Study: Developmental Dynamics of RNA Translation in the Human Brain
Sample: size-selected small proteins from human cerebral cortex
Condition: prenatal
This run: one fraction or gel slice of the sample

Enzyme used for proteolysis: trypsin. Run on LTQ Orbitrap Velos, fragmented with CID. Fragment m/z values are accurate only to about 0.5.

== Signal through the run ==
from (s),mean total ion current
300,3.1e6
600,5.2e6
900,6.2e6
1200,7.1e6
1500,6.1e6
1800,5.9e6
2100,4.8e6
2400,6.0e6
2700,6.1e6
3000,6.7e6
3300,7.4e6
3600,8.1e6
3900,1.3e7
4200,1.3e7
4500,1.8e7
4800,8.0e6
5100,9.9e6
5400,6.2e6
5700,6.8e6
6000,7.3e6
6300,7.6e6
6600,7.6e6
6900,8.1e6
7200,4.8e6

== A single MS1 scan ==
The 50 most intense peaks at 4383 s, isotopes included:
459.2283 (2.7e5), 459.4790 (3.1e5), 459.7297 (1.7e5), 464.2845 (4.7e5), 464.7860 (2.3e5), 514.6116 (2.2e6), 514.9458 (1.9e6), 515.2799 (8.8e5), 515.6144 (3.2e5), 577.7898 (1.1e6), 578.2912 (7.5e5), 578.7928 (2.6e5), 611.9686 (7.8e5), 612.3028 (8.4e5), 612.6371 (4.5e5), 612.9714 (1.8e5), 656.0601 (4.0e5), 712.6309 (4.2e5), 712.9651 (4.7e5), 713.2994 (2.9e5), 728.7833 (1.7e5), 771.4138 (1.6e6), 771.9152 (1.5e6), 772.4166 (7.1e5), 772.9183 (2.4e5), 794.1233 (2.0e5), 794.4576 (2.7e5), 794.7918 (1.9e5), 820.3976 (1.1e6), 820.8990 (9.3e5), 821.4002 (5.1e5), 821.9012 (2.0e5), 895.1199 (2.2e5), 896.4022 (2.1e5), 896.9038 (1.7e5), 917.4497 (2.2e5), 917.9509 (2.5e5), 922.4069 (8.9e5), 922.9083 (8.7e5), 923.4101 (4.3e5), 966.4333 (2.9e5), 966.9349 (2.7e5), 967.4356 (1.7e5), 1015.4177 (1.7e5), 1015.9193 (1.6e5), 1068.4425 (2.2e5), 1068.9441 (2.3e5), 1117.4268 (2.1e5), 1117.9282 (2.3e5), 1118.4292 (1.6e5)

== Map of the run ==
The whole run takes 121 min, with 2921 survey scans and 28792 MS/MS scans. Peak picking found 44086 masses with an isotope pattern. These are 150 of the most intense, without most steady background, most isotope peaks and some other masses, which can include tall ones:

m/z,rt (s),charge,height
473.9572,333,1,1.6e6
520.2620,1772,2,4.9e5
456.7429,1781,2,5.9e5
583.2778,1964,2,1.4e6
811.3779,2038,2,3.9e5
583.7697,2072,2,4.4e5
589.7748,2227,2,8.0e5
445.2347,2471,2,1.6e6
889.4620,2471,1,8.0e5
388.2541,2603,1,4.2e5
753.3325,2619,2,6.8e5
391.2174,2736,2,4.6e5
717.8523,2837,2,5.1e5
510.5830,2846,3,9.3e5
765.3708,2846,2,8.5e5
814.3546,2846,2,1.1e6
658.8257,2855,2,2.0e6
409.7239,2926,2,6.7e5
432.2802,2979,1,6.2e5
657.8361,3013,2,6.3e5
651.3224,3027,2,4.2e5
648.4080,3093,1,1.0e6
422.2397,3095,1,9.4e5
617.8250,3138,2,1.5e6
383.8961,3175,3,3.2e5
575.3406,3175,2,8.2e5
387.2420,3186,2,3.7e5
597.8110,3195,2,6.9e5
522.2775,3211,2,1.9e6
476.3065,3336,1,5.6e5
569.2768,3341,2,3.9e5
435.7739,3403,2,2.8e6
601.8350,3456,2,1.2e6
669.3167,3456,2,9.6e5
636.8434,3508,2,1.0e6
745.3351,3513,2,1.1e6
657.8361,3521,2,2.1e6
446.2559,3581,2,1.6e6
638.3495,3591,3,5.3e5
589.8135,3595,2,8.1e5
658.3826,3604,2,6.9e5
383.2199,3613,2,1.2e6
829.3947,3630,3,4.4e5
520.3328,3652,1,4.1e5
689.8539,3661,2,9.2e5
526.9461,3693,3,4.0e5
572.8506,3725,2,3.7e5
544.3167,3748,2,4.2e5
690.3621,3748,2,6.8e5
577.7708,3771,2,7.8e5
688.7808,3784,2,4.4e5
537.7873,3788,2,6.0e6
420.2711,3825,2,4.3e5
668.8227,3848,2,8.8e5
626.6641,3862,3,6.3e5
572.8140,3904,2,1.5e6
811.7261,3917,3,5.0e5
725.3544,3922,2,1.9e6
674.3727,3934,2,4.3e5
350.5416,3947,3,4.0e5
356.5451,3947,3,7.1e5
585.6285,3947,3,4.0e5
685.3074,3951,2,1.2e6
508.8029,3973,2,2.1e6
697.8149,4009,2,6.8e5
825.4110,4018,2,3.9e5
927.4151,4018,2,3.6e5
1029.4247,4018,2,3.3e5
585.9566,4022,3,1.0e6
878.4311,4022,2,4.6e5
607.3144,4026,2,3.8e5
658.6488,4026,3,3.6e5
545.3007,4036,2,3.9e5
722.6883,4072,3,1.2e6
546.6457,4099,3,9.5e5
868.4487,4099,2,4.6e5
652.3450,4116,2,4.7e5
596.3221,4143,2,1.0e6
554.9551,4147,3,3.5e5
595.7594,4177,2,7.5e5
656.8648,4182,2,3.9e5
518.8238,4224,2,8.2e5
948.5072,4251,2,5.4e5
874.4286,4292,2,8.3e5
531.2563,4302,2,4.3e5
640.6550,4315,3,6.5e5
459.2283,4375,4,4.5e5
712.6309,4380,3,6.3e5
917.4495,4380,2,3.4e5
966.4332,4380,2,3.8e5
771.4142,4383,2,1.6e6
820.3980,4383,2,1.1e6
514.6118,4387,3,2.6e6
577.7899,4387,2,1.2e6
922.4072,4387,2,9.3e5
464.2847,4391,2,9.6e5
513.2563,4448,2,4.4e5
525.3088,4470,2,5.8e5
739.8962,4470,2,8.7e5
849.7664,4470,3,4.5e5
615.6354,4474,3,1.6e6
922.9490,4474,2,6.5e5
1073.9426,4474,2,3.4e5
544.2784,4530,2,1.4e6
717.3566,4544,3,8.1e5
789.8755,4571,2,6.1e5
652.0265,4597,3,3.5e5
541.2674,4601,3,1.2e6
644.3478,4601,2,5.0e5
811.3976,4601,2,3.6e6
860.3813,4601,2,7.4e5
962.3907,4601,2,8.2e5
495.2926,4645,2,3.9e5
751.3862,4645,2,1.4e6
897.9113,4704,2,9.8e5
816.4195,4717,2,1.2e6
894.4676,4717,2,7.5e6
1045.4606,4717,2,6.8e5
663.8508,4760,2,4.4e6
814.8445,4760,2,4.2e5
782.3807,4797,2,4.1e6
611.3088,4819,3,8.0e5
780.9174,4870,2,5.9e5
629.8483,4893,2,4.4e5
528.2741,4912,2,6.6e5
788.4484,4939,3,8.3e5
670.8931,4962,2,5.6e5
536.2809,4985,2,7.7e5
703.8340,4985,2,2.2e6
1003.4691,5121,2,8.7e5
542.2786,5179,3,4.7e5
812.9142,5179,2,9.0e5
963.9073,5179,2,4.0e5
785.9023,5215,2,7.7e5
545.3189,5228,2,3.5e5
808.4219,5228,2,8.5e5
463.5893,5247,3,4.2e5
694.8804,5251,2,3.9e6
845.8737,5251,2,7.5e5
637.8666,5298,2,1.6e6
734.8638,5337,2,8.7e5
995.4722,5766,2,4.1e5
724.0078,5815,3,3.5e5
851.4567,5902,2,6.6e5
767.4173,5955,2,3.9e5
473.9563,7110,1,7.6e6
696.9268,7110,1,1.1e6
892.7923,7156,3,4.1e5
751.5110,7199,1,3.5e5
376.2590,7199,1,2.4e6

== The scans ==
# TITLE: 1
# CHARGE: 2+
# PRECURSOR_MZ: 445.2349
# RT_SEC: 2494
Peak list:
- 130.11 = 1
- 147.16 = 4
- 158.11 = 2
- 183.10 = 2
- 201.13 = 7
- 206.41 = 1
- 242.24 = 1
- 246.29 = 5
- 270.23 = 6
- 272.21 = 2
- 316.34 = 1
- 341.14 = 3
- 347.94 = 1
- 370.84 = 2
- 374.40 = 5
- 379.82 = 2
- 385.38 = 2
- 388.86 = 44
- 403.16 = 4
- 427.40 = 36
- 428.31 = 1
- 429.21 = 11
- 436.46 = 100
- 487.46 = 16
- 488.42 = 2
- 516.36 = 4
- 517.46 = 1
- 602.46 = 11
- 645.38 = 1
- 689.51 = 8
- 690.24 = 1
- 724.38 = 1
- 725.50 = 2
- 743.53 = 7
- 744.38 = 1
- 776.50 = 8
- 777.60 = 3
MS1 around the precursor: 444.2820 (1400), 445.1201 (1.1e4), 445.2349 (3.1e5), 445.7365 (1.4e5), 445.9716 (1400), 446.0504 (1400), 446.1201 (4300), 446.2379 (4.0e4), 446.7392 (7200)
Peptide call: (+42.01)-ASSDIQVK (prob. 99%)
From: Stathmin (STMN1, P16949)
Fragment annotation: 147.16 is y1; 201.13 is b2; 246.29 is y2; 270.23 is b3-H2O; 374.40 is y3; 379.82 is y7-H2O++; 388.86 is y7++; 403.16 is b4; 436.46 is precursor-H2O++; 487.46 is y4; 488.42 is y4 13C; 516.36 is b5; 517.46 is b5 13C; 602.46 is y5; 689.51 is y6; 743.53 is b7; 744.38 is b7 13C; 776.50 is y7; 777.60 is y7 13C

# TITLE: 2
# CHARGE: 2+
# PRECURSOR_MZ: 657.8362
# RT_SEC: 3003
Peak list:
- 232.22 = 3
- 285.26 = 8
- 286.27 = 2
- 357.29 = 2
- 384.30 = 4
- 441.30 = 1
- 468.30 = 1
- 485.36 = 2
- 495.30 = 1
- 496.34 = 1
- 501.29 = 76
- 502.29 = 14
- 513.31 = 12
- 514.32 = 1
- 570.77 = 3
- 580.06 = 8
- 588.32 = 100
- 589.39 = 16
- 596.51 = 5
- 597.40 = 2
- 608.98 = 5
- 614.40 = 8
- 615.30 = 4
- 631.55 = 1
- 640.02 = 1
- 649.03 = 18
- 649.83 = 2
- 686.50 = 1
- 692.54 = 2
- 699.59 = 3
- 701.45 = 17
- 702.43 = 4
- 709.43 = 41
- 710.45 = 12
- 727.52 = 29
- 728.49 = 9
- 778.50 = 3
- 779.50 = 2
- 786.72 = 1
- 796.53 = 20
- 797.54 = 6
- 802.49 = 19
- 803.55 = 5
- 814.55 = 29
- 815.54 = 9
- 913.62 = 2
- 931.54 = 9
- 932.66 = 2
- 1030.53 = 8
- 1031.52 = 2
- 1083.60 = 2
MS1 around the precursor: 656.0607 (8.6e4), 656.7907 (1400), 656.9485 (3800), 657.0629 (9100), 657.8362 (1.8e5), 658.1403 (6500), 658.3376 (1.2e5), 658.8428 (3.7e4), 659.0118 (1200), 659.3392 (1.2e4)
Peptide call: GVQVETISPGDGR (prob. 99%)
From: Peptidyl-prolyl cis-trans isomerase FKBP1A (FKBP1A, P62942)
Fragment annotation: 232.22 is y2; 285.26 is b3; 384.30 is b4; 495.30 is b5-H2O; 496.34 is b5-NH3; 501.29 is y5; 502.29 is y5 13C; 513.31 is b5; 514.32 is b5 13C; 580.06 is y11++; 588.32 is y6; 589.39 is y6 13C; 596.51 is b6-H2O; 614.40 is b6; 615.30 is b6 13C; 649.03 is precursor-H2O++; 701.45 is y7; 702.43 is y7 13C; 709.43 is b7-H2O; 727.52 is b7; 728.49 is b7 13C; 796.53 is b8-H2O; 802.49 is y8; 803.55 is y8 13C; 814.55 is b8; 815.54 is b8 13C; 913.62 is y9-H2O; 931.54 is y9; 932.66 is y9 13C; 1030.53 is y10; 1031.52 is y10 13C; 1083.60 is b11

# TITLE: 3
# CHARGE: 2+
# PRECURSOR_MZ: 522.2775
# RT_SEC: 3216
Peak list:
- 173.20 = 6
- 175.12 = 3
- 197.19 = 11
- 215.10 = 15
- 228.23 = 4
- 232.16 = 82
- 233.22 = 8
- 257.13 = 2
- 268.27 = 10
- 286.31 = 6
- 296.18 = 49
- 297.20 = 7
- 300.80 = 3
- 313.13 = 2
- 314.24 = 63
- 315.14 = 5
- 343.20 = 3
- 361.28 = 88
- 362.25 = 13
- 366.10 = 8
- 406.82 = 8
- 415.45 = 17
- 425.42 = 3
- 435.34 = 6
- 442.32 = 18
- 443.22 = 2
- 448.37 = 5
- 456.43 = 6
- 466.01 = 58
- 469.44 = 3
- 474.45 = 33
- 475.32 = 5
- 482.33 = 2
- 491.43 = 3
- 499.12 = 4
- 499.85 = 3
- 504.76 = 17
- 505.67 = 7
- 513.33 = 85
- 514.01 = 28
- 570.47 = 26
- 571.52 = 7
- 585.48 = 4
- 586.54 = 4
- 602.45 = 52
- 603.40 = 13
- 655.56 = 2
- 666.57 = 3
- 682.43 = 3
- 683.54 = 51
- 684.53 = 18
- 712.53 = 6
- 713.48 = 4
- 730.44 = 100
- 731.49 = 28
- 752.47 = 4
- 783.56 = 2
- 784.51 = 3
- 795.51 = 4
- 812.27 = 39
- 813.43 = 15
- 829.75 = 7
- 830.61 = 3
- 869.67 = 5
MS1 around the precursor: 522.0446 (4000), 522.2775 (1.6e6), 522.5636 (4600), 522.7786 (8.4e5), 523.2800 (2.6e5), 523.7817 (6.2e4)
Peptide call: (+42.01)-ATVQQLEGR (prob. 99%)
From: Fatty acid-binding protein 5 (FABP5, Q01469)
Fragment annotation: 175.12 is y1; 197.19 is b2-H2O; 215.10 is b2; 232.16 is y2; 286.31 is a3; 296.18 is b3-H2O; 314.24 is b3; 343.20 is y3-H2O; 361.28 is y3; 362.25 is y3 13C; 366.10 is y6++; 415.45 is y7++; 425.42 is b4-NH3; 442.32 is b4; 443.22 is b4 13C; 456.43 is y4-H2O; 466.01 is y8++; 474.45 is y4; 475.32 is y4 13C; 513.33 is precursor-H2O++; 570.47 is b5; 571.52 is b5 13C; 585.48 is y5-NH3; 602.45 is y5; 603.40 is y5 13C; 666.57 is b6-NH3; 683.54 is b6; 684.53 is b6 13C; 712.53 is y6-H2O; 730.44 is y6; 731.49 is y6 13C; 784.51 is a7; 795.51 is b7-NH3; 812.27 is b7; 813.43 is b7 13C; 869.67 is b8

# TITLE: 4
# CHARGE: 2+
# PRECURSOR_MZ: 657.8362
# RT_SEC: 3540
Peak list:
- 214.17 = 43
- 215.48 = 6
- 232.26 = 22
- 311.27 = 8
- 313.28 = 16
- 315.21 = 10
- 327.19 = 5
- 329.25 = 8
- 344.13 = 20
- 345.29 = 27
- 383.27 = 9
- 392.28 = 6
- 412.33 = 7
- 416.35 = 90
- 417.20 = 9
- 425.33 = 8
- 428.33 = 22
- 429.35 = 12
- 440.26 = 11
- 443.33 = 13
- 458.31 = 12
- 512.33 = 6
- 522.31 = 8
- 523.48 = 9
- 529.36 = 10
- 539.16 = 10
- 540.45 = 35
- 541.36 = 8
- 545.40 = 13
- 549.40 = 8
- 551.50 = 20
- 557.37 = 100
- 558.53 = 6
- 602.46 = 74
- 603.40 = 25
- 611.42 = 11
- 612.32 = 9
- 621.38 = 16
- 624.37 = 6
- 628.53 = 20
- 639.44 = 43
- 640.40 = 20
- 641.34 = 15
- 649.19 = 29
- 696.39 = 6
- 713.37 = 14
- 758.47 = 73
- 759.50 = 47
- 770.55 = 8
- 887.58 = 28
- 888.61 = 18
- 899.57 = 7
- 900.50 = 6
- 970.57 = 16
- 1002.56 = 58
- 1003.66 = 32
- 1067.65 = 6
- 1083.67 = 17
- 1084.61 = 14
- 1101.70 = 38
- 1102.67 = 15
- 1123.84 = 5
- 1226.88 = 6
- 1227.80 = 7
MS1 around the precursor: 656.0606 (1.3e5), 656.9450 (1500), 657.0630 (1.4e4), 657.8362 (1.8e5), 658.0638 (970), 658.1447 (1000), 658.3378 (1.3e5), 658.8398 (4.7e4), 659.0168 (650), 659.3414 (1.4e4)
Peptide call: VNVDEVGGEALGR (prob. 99%)
From: Hemoglobin subunit beta (HBB, P68871) (or a close relative)
Fragment annotation: 214.17 is b2; 232.26 is y2; 313.28 is b3; 345.29 is y3; 416.35 is y4; 417.20 is y4 13C; 428.33 is b4; 529.36 is a5; 545.40 is y5; 551.50 is y11++; 557.37 is b5; 558.53 is b5 13C; 602.46 is y6; 603.40 is y6 13C; 639.44 is b6-NH3; 640.40 is b6-NH3 13C; 649.19 is precursor-H2O++; 696.39 is b7-NH3; 713.37 is b7; 758.47 is y8; 759.50 is y8 13C; 770.55 is b8; 887.58 is y9; 888.61 is y9 13C; 899.57 is b9; 970.57 is b10; 1002.56 is y10; 1003.66 is y10 13C; 1083.67 is b11; 1101.70 is y11; 1102.67 is y11 13C

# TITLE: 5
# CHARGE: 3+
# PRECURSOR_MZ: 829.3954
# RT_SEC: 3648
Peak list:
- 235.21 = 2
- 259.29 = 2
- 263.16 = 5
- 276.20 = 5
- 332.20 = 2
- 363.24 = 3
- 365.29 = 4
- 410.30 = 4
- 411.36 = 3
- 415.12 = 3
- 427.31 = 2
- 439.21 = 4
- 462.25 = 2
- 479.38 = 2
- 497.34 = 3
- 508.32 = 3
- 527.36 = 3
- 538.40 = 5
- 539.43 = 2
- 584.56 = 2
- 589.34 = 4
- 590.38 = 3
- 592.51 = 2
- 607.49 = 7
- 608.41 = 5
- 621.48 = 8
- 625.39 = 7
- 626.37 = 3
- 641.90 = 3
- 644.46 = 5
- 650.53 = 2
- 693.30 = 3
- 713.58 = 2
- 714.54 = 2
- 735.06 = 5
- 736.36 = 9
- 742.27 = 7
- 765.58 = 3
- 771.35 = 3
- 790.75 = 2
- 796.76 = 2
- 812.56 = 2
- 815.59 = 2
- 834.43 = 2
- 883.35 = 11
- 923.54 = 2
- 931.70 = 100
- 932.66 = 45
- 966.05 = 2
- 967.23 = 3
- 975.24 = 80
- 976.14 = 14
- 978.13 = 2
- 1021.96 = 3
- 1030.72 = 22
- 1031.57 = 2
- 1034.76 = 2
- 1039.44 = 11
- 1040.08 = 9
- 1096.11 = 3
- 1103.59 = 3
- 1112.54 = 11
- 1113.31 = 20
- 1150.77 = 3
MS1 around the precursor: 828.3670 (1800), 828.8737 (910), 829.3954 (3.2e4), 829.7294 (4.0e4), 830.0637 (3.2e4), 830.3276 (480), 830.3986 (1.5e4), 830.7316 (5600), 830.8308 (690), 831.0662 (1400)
Peptide call: VYFQSPPGAAGEGPGGADDEGPVRR (prob. 99%)
From: Protein phosphatase 1 regulatory subunit 14B (PPP1R14B, Q96C90)
Fragment annotation: 263.16 is b2; 410.30 is b3; 527.36 is y4; 538.40 is b4; 539.43 is b4 13C; 621.48 is y20+++; 625.39 is b5; 626.37 is b5 13C; 641.90 is y13++; 735.06 is y15++; 883.35 is y19++; 931.70 is y20++; 975.24 is y21++; 1039.44 is y22++; 1112.54 is y23++

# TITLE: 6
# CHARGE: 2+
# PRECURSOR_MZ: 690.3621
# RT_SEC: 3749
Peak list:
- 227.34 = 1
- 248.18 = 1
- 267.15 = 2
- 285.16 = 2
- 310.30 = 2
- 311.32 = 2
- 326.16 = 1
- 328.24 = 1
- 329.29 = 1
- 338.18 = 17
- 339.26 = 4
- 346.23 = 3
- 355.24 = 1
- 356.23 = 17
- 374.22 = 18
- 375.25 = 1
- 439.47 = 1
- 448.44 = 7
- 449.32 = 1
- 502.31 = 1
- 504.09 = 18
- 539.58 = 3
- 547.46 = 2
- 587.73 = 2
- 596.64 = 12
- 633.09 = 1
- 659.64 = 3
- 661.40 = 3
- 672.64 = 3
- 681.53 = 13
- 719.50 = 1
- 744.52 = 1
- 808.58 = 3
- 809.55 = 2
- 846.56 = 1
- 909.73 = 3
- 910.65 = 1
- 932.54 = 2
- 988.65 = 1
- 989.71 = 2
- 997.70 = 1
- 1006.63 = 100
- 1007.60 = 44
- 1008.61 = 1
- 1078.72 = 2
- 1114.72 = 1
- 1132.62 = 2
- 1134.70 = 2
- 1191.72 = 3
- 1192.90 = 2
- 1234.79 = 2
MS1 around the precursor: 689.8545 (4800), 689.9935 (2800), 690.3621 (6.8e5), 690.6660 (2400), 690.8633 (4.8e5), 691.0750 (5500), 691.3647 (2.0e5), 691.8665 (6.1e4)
Peptide call: STGGAPTFNVTVTK (prob. 99%)
From: Profilin-1 (PFN1, P07737)
Fragment annotation: 285.16 is b4-H2O; 346.23 is a5; 356.23 is b5-H2O; 374.22 is b5; 375.25 is b5 13C; 448.44 is y4; 449.32 is y4 13C; 504.09 is y9++; 539.58 is y10++; 547.46 is y5; 596.64 is y12++; 661.40 is y6; 681.53 is precursor-H2O++; 808.58 is y7; 809.55 is y7 13C; 909.73 is y8; 910.65 is y8 13C; 932.54 is b10; 1006.63 is y9; 1007.60 is y9 13C; 1132.62 is b12; 1191.72 is y12; 1192.90 is y12 13C

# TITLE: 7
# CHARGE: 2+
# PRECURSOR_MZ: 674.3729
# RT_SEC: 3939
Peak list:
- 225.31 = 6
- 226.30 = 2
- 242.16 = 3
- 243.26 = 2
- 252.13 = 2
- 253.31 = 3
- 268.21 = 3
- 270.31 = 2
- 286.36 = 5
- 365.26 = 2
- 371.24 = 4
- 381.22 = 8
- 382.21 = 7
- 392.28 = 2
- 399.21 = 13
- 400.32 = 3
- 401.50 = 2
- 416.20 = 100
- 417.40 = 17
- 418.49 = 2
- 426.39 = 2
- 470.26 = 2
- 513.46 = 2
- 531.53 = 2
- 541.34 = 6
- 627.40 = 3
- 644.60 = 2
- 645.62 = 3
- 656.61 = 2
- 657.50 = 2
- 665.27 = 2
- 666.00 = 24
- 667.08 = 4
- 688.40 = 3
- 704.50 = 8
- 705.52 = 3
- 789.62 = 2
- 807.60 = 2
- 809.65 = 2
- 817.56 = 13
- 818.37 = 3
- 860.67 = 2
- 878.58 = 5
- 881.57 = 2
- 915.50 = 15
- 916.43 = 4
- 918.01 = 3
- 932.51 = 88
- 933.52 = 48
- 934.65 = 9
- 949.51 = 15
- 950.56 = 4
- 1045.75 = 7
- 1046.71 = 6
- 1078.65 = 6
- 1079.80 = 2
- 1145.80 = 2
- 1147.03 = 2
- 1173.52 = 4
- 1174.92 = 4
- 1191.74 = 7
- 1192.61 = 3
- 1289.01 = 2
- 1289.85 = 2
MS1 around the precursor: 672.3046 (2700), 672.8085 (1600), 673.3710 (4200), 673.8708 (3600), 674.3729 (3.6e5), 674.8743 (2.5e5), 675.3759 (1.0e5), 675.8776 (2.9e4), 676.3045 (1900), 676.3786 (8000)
Peptide call: RLEAAYLDLQR (prob. 99%)
From: Tubulin-specific chaperone A (TBCA, O75347)
Fragment annotation: 242.16 is a2; 253.31 is b2-NH3; 270.31 is b2; 286.36 is y2-NH3; 371.24 is a3; 381.22 is b3-H2O; 399.21 is b3; 400.32 is b3 13C; 416.20 is y3; 417.40 is y3 13C; 470.26 is b4; 541.34 is b5; 627.40 is y5-NH3; 644.60 is y5; 704.50 is b6; 705.52 is b6 13C; 807.60 is y6; 817.56 is b7; 818.37 is b7 13C; 860.67 is y7-H2O; 878.58 is y7; 915.50 is b8-NH3; 916.43 is b8-NH3 13C; 932.51 is b8; 933.52 is b8 13C; 949.51 is y8; 950.56 is y8 13C; 1045.75 is b9; 1046.71 is b9 13C; 1078.65 is y9; 1079.80 is y9 13C; 1191.74 is y10; 1192.61 is y10 13C

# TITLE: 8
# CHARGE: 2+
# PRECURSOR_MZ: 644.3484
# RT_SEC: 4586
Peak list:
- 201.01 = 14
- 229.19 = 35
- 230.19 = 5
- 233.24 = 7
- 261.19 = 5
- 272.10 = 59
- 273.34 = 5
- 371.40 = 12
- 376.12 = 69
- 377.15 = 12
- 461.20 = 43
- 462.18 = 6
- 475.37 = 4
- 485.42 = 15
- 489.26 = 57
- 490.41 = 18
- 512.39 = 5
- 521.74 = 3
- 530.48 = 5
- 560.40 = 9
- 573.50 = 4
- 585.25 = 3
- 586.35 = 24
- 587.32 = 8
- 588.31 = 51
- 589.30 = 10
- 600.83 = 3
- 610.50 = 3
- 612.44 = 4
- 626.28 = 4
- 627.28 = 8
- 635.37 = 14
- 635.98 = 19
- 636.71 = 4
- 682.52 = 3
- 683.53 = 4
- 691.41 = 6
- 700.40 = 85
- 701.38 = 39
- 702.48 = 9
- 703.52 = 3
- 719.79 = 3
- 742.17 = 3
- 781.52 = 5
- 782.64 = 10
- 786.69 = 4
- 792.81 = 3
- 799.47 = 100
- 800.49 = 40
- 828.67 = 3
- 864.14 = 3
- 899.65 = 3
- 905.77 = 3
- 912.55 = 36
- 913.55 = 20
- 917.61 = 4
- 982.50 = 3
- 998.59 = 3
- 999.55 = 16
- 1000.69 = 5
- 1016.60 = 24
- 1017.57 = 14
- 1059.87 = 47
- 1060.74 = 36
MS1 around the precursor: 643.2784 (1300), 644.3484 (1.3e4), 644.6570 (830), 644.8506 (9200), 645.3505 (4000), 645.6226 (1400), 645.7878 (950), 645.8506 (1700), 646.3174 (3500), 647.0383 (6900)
Peptide call: PMFIVNTNVPR (prob. 99%)
From: Macrophage migration inhibitory factor (MIF, P14174)
Fragment annotation: 201.01 is a2; 229.19 is b2; 272.10 is y2; 371.40 is y3; 376.12 is b3; 377.15 is b3 13C; 485.42 is y4; 489.26 is b4; 490.41 is b4 13C; 530.48 is y9++; 560.40 is a5; 586.35 is y5; 587.32 is y5 13C; 588.31 is b5; 589.30 is b5 13C; 635.37 is precursor-H2O++; 700.40 is y6; 701.38 is y6 13C; 781.52 is y7-H2O; 799.47 is y7; 800.49 is y7 13C; 912.55 is y8; 913.55 is y8 13C; 917.61 is b8; 998.59 is b9-H2O; 999.55 is b9-NH3; 1000.69 is b9-NH3 13C; 1016.60 is b9; 1017.57 is b9 13C

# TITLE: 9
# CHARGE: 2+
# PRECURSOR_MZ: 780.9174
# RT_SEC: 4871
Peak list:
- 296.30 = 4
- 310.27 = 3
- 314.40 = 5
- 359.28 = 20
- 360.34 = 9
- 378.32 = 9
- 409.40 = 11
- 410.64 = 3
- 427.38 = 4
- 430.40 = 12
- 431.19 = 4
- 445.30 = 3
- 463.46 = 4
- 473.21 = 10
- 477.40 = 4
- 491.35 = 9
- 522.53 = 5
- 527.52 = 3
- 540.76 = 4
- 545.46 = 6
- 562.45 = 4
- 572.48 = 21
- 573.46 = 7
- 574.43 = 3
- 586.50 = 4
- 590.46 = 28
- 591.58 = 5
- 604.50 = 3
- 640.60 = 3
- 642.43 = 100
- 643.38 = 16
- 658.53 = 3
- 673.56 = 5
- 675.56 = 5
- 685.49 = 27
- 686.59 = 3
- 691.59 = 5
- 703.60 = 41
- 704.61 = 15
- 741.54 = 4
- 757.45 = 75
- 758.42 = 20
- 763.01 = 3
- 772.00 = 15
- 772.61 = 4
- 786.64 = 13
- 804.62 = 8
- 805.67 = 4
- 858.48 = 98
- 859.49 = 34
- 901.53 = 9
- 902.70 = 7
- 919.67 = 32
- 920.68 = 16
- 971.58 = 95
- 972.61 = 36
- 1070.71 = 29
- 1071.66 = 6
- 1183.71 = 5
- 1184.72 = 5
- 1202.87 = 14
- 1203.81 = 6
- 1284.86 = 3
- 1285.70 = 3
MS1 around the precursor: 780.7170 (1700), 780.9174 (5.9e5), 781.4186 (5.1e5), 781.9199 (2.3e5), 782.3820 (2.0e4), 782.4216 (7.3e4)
Peptide call: LYTLVLTDPDAPSR (prob. 99%)
From: Phosphatidylethanolamine-binding protein 1 (PEBP1, P30086)
Fragment annotation: 359.28 is y3; 378.32 is b3; 430.40 is y4; 463.46 is a4; 491.35 is b4; 545.46 is y5; 562.45 is a5; 572.48 is b5-H2O; 590.46 is b5; 591.58 is b5 13C; 642.43 is y6; 643.38 is y6 13C; 675.56 is a6; 685.49 is b6-H2O; 686.59 is b6-H2O 13C; 703.60 is b6; 704.61 is b6 13C; 757.45 is y7; 758.42 is y7 13C; 772.00 is precursor-H2O++; 786.64 is b7-H2O; 804.62 is b7; 805.67 is b7 13C; 858.48 is y8; 859.49 is y8 13C; 901.53 is b8-H2O; 902.70 is b8-H2O 13C; 919.67 is b8; 920.68 is b8 13C; 971.58 is y9; 972.61 is y9 13C; 1070.71 is y10; 1071.66 is y10 13C; 1183.71 is y11; 1184.72 is b11-H2O; 1202.87 is b11; 1203.81 is b11 13C; 1284.86 is y12; 1285.70 is y12 13C

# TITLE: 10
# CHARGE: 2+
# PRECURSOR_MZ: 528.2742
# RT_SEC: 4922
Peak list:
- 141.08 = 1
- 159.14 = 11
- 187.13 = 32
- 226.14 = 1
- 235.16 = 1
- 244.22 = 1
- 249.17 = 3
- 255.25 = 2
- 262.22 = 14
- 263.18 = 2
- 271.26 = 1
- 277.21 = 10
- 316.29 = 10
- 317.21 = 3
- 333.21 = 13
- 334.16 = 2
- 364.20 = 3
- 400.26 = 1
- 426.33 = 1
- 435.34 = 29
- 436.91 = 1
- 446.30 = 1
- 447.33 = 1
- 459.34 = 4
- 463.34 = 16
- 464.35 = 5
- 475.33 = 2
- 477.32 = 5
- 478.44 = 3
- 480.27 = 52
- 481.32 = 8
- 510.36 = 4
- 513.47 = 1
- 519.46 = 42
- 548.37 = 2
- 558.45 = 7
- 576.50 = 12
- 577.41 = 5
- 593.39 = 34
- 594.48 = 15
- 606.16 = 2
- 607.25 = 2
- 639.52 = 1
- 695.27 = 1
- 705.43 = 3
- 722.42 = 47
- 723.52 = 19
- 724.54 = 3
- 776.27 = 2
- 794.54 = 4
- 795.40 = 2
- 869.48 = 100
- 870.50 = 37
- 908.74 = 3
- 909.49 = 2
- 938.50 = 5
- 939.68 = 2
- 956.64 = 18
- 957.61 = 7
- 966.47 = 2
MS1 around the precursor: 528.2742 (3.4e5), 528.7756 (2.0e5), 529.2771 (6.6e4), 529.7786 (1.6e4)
Peptide call: VSFELFADK (prob. 99%)
From: Peptidyl-prolyl cis-trans isomerase A (PPIA, P62937)
Fragment annotation: 159.14 is a2; 187.13 is b2; 262.22 is y2; 316.29 is b3-H2O or y3-NH3; 333.21 is y3; 435.34 is y7++ or a4; 463.34 is b4; 464.35 is b4 13C; 480.27 is y4; 481.32 is y4 13C; 519.46 is precursor-H2O++; 558.45 is b5-H2O; 576.50 is b5; 577.41 is b5 13C; 593.39 is y5; 594.48 is y5 13C; 722.42 is y6; 794.54 is b7; 795.40 is b7 13C; 869.48 is y7; 870.50 is y7 13C; 909.49 is b8; 938.50 is y8-H2O; 939.68 is y8-H2O 13C; 956.64 is y8; 957.61 is y8 13C

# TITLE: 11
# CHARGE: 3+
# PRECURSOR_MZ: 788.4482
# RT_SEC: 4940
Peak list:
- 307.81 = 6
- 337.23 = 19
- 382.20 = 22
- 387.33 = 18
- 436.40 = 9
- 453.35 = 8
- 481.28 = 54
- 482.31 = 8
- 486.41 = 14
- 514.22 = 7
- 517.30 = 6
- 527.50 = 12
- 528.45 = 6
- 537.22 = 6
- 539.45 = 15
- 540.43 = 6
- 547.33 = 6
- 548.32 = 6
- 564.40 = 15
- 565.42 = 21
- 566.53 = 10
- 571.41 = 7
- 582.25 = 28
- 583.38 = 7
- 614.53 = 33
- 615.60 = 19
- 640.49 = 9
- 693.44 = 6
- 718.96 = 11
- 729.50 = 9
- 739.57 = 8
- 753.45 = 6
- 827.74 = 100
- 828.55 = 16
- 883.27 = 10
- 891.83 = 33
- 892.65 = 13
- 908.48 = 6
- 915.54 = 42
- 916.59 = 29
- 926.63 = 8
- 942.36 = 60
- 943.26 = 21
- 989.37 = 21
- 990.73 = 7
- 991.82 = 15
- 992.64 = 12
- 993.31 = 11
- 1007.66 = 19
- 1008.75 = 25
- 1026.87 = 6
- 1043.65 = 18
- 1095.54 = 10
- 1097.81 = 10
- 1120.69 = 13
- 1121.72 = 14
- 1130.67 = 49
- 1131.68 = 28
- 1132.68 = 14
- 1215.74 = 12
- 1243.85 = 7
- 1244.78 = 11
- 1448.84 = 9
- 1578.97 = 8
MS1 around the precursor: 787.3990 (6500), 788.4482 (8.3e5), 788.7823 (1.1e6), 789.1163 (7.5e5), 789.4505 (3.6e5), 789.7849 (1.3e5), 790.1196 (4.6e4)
Peptide call: (-17.03)-QVGNVTKPTVIISQEGDKVVIR (prob. 99%)
From: Fatty acid-binding protein, brain (FABP7, O15540)
Fragment annotation: 307.81 is y5++; 382.20 is b4; 387.33 is y3; 453.35 is y12+++ or a5; 481.28 is b5; 482.31 is b5 13C; 486.41 is y4; 564.40 is b6-H2O; 582.25 is b6; 583.38 is b6 13C; 614.53 is y5; 693.44 is b7-NH3; 729.50 is y6; 827.74 is y15++; 891.83 is y16++; 908.48 is b9; 915.54 is y8; 916.59 is y8 13C; 942.36 is y17++; 989.37 is b19++; 991.82 is y18++; 1007.66 is b10; 1043.65 is y9; 1095.54 is b21++; 1120.69 is b11; 1130.67 is y10; 1131.68 is y10 13C; 1215.74 is b12-H2O; 1243.85 is y11; 1448.84 is b14

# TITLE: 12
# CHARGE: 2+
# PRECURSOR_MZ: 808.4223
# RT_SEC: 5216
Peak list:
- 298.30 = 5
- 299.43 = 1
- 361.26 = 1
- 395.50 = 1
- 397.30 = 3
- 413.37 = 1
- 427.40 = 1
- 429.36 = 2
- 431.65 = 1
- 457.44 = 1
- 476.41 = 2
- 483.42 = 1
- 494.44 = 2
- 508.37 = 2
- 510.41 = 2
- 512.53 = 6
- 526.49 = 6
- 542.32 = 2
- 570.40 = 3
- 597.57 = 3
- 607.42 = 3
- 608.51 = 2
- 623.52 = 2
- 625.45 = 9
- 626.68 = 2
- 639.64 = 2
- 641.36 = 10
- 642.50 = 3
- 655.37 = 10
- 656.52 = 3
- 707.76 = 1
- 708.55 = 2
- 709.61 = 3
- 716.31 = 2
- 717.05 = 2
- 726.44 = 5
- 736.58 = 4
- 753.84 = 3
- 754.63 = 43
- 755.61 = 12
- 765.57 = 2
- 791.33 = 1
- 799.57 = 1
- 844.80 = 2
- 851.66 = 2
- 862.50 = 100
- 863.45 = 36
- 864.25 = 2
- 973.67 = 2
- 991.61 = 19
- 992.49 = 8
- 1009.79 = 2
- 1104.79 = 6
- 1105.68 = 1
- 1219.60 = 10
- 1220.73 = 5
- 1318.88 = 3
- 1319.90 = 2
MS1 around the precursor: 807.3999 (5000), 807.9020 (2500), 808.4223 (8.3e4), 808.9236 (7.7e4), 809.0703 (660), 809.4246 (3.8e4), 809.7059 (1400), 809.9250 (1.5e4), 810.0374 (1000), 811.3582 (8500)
Peptide call: AILVDLEPGTMDSVR (prob. 99%)
From: Tubulin beta-2A chain (TUBB2A, Q13885) (or a close relative)
Fragment annotation: 298.30 is b3; 397.30 is b4; 512.53 is b5; 597.57 is a6; 625.45 is b6; 708.55 is y6; 736.58 is b7-H2O; 754.63 is b7; 755.61 is b7 13C; 862.50 is y8; 863.45 is y8 13C; 991.61 is y9; 992.49 is y9 13C; 1104.79 is y10; 1105.68 is y10 13C; 1219.60 is y11; 1220.73 is y11 13C; 1318.88 is y12; 1319.90 is y12 13C

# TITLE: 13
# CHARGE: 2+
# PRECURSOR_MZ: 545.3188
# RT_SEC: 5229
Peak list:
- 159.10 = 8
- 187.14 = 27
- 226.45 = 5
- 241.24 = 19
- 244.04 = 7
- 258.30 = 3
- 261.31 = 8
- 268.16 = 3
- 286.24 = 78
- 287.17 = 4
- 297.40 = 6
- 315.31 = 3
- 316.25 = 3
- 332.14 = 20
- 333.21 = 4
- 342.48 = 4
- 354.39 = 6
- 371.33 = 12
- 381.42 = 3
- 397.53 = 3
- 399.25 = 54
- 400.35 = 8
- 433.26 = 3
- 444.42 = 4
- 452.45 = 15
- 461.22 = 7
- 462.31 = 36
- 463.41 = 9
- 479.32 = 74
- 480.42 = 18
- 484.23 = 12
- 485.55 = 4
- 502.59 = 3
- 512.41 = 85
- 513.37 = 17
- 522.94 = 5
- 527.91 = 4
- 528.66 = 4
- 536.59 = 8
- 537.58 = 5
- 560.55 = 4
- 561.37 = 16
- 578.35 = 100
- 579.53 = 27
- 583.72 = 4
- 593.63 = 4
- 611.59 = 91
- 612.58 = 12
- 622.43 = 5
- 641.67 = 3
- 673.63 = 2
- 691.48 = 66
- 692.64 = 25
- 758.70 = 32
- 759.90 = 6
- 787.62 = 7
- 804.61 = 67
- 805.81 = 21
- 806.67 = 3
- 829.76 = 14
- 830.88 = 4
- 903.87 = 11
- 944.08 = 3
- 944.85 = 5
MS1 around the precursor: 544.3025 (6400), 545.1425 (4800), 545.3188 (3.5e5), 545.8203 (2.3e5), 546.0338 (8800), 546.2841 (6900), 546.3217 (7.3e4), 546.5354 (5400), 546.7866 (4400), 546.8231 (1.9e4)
Peptide call: DAVLLVFANK (prob. 99%)
From: ADP-ribosylation factor 1 (ARF1, P84077) (or a close relative)
Fragment annotation: 159.10 is a2; 187.14 is b2; 258.30 is a3; 261.31 is y2; 268.16 is b3-H2O; 286.24 is b3; 315.31 is y3-NH3; 332.14 is y3; 371.33 is a4; 381.42 is b4-H2O; 399.25 is b4; 400.35 is b4 13C; 452.45 is y8++; 462.31 is y4-NH3; 463.41 is y4-NH3 13C; 479.32 is y4; 480.42 is y4 13C; 512.41 is b5; 513.37 is b5 13C; 536.59 is precursor-H2O++; 561.37 is y5-NH3; 578.35 is y5; 579.53 is y5 13C; 611.59 is b6; 612.58 is b6 13C; 691.48 is y6; 692.64 is y6 13C; 758.70 is b7; 787.62 is y7-NH3; 804.61 is y7; 829.76 is b8; 830.88 is b8 13C; 903.87 is y8

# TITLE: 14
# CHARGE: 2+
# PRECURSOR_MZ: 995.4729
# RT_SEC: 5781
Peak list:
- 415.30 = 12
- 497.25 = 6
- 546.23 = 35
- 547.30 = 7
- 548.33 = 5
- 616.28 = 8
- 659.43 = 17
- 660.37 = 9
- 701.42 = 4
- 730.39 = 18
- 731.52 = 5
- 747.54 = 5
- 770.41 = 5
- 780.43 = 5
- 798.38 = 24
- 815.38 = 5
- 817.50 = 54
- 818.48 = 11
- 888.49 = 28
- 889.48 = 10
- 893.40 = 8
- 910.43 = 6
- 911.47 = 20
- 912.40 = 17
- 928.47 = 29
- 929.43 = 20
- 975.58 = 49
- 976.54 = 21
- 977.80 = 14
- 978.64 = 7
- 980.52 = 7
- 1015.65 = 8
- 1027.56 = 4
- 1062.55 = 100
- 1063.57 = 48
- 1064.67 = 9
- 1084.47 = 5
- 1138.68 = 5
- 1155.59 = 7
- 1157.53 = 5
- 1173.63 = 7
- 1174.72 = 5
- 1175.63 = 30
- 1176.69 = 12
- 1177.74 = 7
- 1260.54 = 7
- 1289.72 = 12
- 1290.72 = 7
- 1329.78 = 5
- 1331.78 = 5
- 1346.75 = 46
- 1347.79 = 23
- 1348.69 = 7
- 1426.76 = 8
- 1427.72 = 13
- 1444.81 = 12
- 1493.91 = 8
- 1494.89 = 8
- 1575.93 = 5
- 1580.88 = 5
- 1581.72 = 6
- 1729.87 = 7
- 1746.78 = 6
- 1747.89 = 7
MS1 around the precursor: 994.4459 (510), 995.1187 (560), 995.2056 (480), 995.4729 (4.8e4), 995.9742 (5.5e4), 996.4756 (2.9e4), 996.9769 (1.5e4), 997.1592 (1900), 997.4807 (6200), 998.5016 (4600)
Peptide call: FFDSFGNLSSASAIMGNPK (prob. 99%)
From: Hemoglobin subunit gamma-2 (HBG2, P69892) (or a close relative)
Fragment annotation: 415.30 is y4; 497.25 is b4; 546.23 is y5; 547.30 is y5 13C; 616.28 is a5; 659.43 is y6; 660.37 is y6 13C; 701.42 is b6; 730.39 is y7; 731.52 is y7 13C; 747.54 is y15++; 798.38 is b7-NH3; 815.38 is b7; 817.50 is y8; 818.48 is y8 13C; 888.49 is y9; 889.48 is y9 13C; 910.43 is b8-H2O; 911.47 is b8-NH3; 928.47 is b8; 929.43 is b8 13C; 975.58 is y10; 976.54 is y10 13C; 1015.65 is b9; 1062.55 is y11; 1063.57 is y11 13C; 1084.47 is b10-H2O; 1155.59 is b11-H2O; 1173.63 is b11; 1174.72 is b11 13C; 1175.63 is y12; 1176.69 is y12 13C; 1260.54 is b12; 1289.72 is y13; 1290.72 is y13 13C; 1329.78 is y14-NH3; 1331.78 is b13; 1346.75 is y14; 1347.79 is y14 13C; 1426.76 is b14-H2O; 1427.72 is b14-NH3; 1444.81 is b14; 1493.91 is y15; 1494.89 is y15 13C; 1575.93 is b15; 1580.88 is y16; 1581.72 is y16 13C; 1729.87 is b17-NH3; 1746.78 is b17; 1747.89 is b17 13C

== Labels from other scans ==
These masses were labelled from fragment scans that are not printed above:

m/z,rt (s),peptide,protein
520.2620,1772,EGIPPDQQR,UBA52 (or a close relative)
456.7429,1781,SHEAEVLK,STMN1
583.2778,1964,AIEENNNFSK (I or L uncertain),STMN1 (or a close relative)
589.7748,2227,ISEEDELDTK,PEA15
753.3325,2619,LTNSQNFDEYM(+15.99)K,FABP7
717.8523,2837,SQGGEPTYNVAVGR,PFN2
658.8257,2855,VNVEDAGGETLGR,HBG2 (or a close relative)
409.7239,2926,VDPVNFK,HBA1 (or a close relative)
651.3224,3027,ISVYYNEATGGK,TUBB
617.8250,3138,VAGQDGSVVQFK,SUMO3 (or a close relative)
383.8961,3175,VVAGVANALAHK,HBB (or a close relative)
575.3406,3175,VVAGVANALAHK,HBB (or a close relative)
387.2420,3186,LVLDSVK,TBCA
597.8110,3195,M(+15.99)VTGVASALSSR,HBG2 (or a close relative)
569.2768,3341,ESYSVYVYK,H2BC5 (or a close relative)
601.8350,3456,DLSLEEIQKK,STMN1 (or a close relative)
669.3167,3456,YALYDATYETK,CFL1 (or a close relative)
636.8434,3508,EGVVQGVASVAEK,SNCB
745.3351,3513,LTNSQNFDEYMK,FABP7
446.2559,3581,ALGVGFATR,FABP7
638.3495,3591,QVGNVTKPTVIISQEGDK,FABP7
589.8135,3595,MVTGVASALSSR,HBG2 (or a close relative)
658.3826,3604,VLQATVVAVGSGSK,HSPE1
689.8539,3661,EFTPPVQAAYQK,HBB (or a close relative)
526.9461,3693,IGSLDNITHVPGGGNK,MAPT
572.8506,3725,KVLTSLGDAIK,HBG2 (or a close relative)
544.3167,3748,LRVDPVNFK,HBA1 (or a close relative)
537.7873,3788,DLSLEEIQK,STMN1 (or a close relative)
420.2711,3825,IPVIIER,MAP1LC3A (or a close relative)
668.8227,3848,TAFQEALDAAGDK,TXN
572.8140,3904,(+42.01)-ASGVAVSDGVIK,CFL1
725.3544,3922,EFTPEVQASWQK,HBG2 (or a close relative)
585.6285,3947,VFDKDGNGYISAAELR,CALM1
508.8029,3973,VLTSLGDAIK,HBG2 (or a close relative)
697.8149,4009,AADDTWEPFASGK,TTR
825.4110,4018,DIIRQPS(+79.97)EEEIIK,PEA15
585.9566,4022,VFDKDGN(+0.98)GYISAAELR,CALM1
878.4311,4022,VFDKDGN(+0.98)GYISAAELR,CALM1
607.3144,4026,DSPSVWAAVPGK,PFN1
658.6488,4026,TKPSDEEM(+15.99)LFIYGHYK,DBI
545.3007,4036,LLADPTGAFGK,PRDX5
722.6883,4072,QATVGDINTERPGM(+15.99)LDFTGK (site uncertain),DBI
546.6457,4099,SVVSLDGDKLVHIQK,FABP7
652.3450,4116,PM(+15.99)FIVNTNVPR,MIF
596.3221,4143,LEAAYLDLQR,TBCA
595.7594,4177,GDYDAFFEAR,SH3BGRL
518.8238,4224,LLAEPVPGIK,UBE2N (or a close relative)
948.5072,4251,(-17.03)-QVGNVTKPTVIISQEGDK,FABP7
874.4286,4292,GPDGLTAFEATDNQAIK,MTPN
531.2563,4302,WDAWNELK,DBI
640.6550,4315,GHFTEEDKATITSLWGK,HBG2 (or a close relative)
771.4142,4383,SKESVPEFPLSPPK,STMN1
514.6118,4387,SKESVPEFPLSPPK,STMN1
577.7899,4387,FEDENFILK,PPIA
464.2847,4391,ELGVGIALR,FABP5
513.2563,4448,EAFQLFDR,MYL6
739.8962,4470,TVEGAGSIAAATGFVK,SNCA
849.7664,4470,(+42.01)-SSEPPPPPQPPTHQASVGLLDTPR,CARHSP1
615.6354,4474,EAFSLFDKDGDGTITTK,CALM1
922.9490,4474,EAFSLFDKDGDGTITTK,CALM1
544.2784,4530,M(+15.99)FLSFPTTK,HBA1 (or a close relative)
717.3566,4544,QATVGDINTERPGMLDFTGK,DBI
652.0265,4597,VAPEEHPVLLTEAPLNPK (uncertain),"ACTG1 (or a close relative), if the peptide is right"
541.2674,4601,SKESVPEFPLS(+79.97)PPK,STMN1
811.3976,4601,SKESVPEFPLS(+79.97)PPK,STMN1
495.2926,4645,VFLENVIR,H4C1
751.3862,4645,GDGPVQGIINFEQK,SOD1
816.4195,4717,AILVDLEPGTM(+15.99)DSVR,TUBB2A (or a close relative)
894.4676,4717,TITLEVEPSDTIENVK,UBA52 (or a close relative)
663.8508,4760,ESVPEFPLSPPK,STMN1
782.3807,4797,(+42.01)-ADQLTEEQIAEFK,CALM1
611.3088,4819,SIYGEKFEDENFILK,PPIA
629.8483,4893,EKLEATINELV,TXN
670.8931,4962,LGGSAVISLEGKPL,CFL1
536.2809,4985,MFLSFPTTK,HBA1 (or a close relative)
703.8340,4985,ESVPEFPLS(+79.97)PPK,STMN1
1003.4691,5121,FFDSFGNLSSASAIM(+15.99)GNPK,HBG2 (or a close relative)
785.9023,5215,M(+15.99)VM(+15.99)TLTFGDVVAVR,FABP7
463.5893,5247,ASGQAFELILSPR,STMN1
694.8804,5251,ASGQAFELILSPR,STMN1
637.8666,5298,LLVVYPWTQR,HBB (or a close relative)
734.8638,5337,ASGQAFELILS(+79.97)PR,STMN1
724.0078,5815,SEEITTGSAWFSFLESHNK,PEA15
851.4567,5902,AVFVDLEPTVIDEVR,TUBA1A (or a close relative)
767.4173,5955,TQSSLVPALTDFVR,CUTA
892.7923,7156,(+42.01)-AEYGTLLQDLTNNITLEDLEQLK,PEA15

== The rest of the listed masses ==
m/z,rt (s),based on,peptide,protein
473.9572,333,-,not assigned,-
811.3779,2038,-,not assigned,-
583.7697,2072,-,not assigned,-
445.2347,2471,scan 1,(+42.01)-ASSDIQVK,STMN1
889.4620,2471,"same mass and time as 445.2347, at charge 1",(+42.01)-ASSDIQVK,STMN1
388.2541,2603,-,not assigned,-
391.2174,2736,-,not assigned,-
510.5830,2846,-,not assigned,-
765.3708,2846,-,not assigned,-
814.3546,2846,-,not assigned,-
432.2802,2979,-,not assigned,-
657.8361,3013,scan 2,GVQVETISPGDGR,FKBP1A
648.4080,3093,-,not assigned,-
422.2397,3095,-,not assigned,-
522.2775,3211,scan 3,(+42.01)-ATVQQLEGR,FABP5
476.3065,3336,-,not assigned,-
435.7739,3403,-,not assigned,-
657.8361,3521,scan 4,VNVDEVGGEALGR,HBB (or a close relative)
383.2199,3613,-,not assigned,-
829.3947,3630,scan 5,VYFQSPPGAAGEGPGGADDEGPVRR,PPP1R14B
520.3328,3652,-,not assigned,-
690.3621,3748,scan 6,STGGAPTFNVTVTK,PFN1
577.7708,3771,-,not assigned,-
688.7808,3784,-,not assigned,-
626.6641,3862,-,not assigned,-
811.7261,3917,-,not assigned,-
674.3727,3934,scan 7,RLEAAYLDLQR,TBCA
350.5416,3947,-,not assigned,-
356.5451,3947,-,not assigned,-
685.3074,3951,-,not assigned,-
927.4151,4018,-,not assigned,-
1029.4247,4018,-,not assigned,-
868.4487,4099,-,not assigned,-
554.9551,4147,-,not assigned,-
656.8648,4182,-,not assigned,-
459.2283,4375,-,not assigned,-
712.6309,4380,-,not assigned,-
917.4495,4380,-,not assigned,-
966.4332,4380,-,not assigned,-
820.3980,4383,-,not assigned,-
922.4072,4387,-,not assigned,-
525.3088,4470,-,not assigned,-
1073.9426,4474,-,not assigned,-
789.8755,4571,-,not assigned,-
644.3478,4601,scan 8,PMFIVNTNVPR,MIF
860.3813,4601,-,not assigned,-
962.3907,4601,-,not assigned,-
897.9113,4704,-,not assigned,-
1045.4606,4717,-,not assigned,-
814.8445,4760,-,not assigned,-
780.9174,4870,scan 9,LYTLVLTDPDAPSR,PEBP1
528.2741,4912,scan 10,VSFELFADK,PPIA
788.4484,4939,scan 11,(-17.03)-QVGNVTKPTVIISQEGDKVVIR,FABP7
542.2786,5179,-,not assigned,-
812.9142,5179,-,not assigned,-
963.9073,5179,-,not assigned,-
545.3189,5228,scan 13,DAVLLVFANK,ARF1 (or a close relative)
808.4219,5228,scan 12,AILVDLEPGTMDSVR,TUBB2A (or a close relative)
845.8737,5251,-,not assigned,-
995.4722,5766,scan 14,FFDSFGNLSSASAIMGNPK,HBG2 (or a close relative)
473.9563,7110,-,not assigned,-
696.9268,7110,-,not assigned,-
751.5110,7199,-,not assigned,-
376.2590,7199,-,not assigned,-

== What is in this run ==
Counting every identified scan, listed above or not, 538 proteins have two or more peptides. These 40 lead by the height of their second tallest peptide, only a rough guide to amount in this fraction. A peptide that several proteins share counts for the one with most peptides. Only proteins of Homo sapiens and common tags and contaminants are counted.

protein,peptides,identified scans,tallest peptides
"Ubiquitin-ribosomal protein eL40 fusion protein (UBA52, P62987) (or a close relative)",13,221,7.5e6 5.4e6 4.2e6
"Stathmin (STMN1, P16949)",29,453,6.0e6 4.4e6 3.9e6
"Hemoglobin subunit gamma-2 (HBG2, P69892)",14,149,2.1e6 2.0e6 1.9e6
"Calmodulin-1 (CALM1, P0DP23)",14,131,4.1e6 1.6e6 1.0e6
"Hemoglobin subunit beta (HBB, P68871)",15,86,2.1e6 1.6e6 9.7e5
"Hemoglobin subunit alpha (HBA1, P69905)",16,94,1.4e6 1.2e6 6.7e5
"Fatty acid-binding protein, brain (FABP7, O15540)",18,169,1.6e6 1.1e6 9.5e5
"Trypsin (P00761, Sus scrofa), a common contaminant",6,42,1.3e6 1.0e6 4.9e5
"Fatty acid-binding protein 5 (FABP5, Q01469)",8,47,1.9e6 9.6e5 5.7e4
"Cofilin-1 (CFL1, P23528)",8,43,1.5e6 9.6e5 5.6e5
"Peptidyl-prolyl cis-trans isomerase A (PPIA, P62937)",11,69,1.2e6 8.0e5 6.6e5
"10 kDa heat shock protein, mitochondrial (HSPE1, P61604)",9,46,8.2e5 6.9e5 3.0e5
"Transthyretin (TTR, P02766)",18,46,1.2e6 6.8e5 1.8e5
"Tubulin alpha-1A chain (TUBA1A, Q71U36) (or a close relative)",18,51,8.5e5 6.6e5 6.1e5
"Phosphatidylethanolamine-binding protein 1 (PEBP1, P30086)",11,23,6.8e5 5.9e5 2.4e5
"Tubulin-specific chaperone A (TBCA, O75347)",11,52,1.0e6 4.5e5 4.3e5
"Thioredoxin (TXN, P10599)",5,22,8.8e5 4.4e5 3.0e5
"Acyl-CoA-binding protein (DBI, P07108)",8,51,1.2e6 4.3e5 3.6e5
"Alpha-synuclein (SNCA, P37840)",7,22,8.7e5 4.2e5 1.8e5
"Astrocytic phosphoprotein PEA-15 (PEA15, Q15121)",19,50,8.0e5 4.1e5 3.9e5
"Adapter SH3BGRL (SH3BGRL, O75368)",12,44,7.5e5 4.1e5 3.0e5
"Histone H2B type 1-D (H2BC5, P58876) (or a close relative)",7,47,3.2e6 3.9e5 2.7e5
"Myosin light polypeptide 6 (MYL6, P60660)",7,19,4.4e5 3.9e5 1.9e5
"Profilin-1 (PFN1, P07737)",8,33,6.8e5 3.8e5 2.7e5
"Histone H2A type 1-C (H2AC6, Q93077) (or a close relative)",4,15,1.4e6 3.5e5 8.8e4
"Tubulin beta-2A chain (TUBB2A, Q13885)",33,117,1.2e6 3.2e5 1.9e5
"Protein CutA (CUTA, O60888)",8,23,3.9e5 3.1e5 4.0e4
"ADP-ribosylation factor 1 (ARF1, P84077)",12,61,3.5e5 2.9e5 2.6e5
"Beta-synuclein (SNCB, Q16143)",9,36,1.0e6 2.9e5 1.3e5
"Histone H4 (H4C1, P62805)",8,18,3.9e5 2.8e5 1.6e5
"Dynein light chain roadblock-type 1 (DYNLRB1, Q9NP97)",7,18,3.3e5 2.8e5 7.9e4
"SH3 domain-binding glutamic acid-rich-like protein 3 (SH3BGRL3, Q9H299)",7,63,1.1e6 2.4e5 2.3e5
"Programmed cell death protein 5 (PDCD5, O14737)",7,31,3.4e5 2.4e5 1.9e5
"Prefoldin subunit 2 (PFDN2, Q9UHV9)",6,25,2.7e5 2.4e5 2.7e4
"Calcium-regulated heat-stable protein 1 (CARHSP1, Q9Y2V2)",8,17,4.5e5 2.3e5 1.0e5
"Ubiquitin-conjugating enzyme E2 variant 2 (UBE2V2, Q15819)",7,17,6.6e5 2.3e5 7.1e4
"Reticulon-1 (RTN1, Q16799)",5,16,2.5e5 2.3e5 1.4e5
"Peroxiredoxin-2 (PRDX2, P32119)",9,40,6.4e5 2.2e5 2.1e5
"Peptidyl-prolyl cis-trans isomerase FKBP1A (FKBP1A, P62942)",3,10,6.3e5 2.2e5 2.3e4
"Cytochrome c oxidase subunit 5A, mitochondrial (COX5A, P20674)",14,33,2.5e5 2.1e5 1.2e5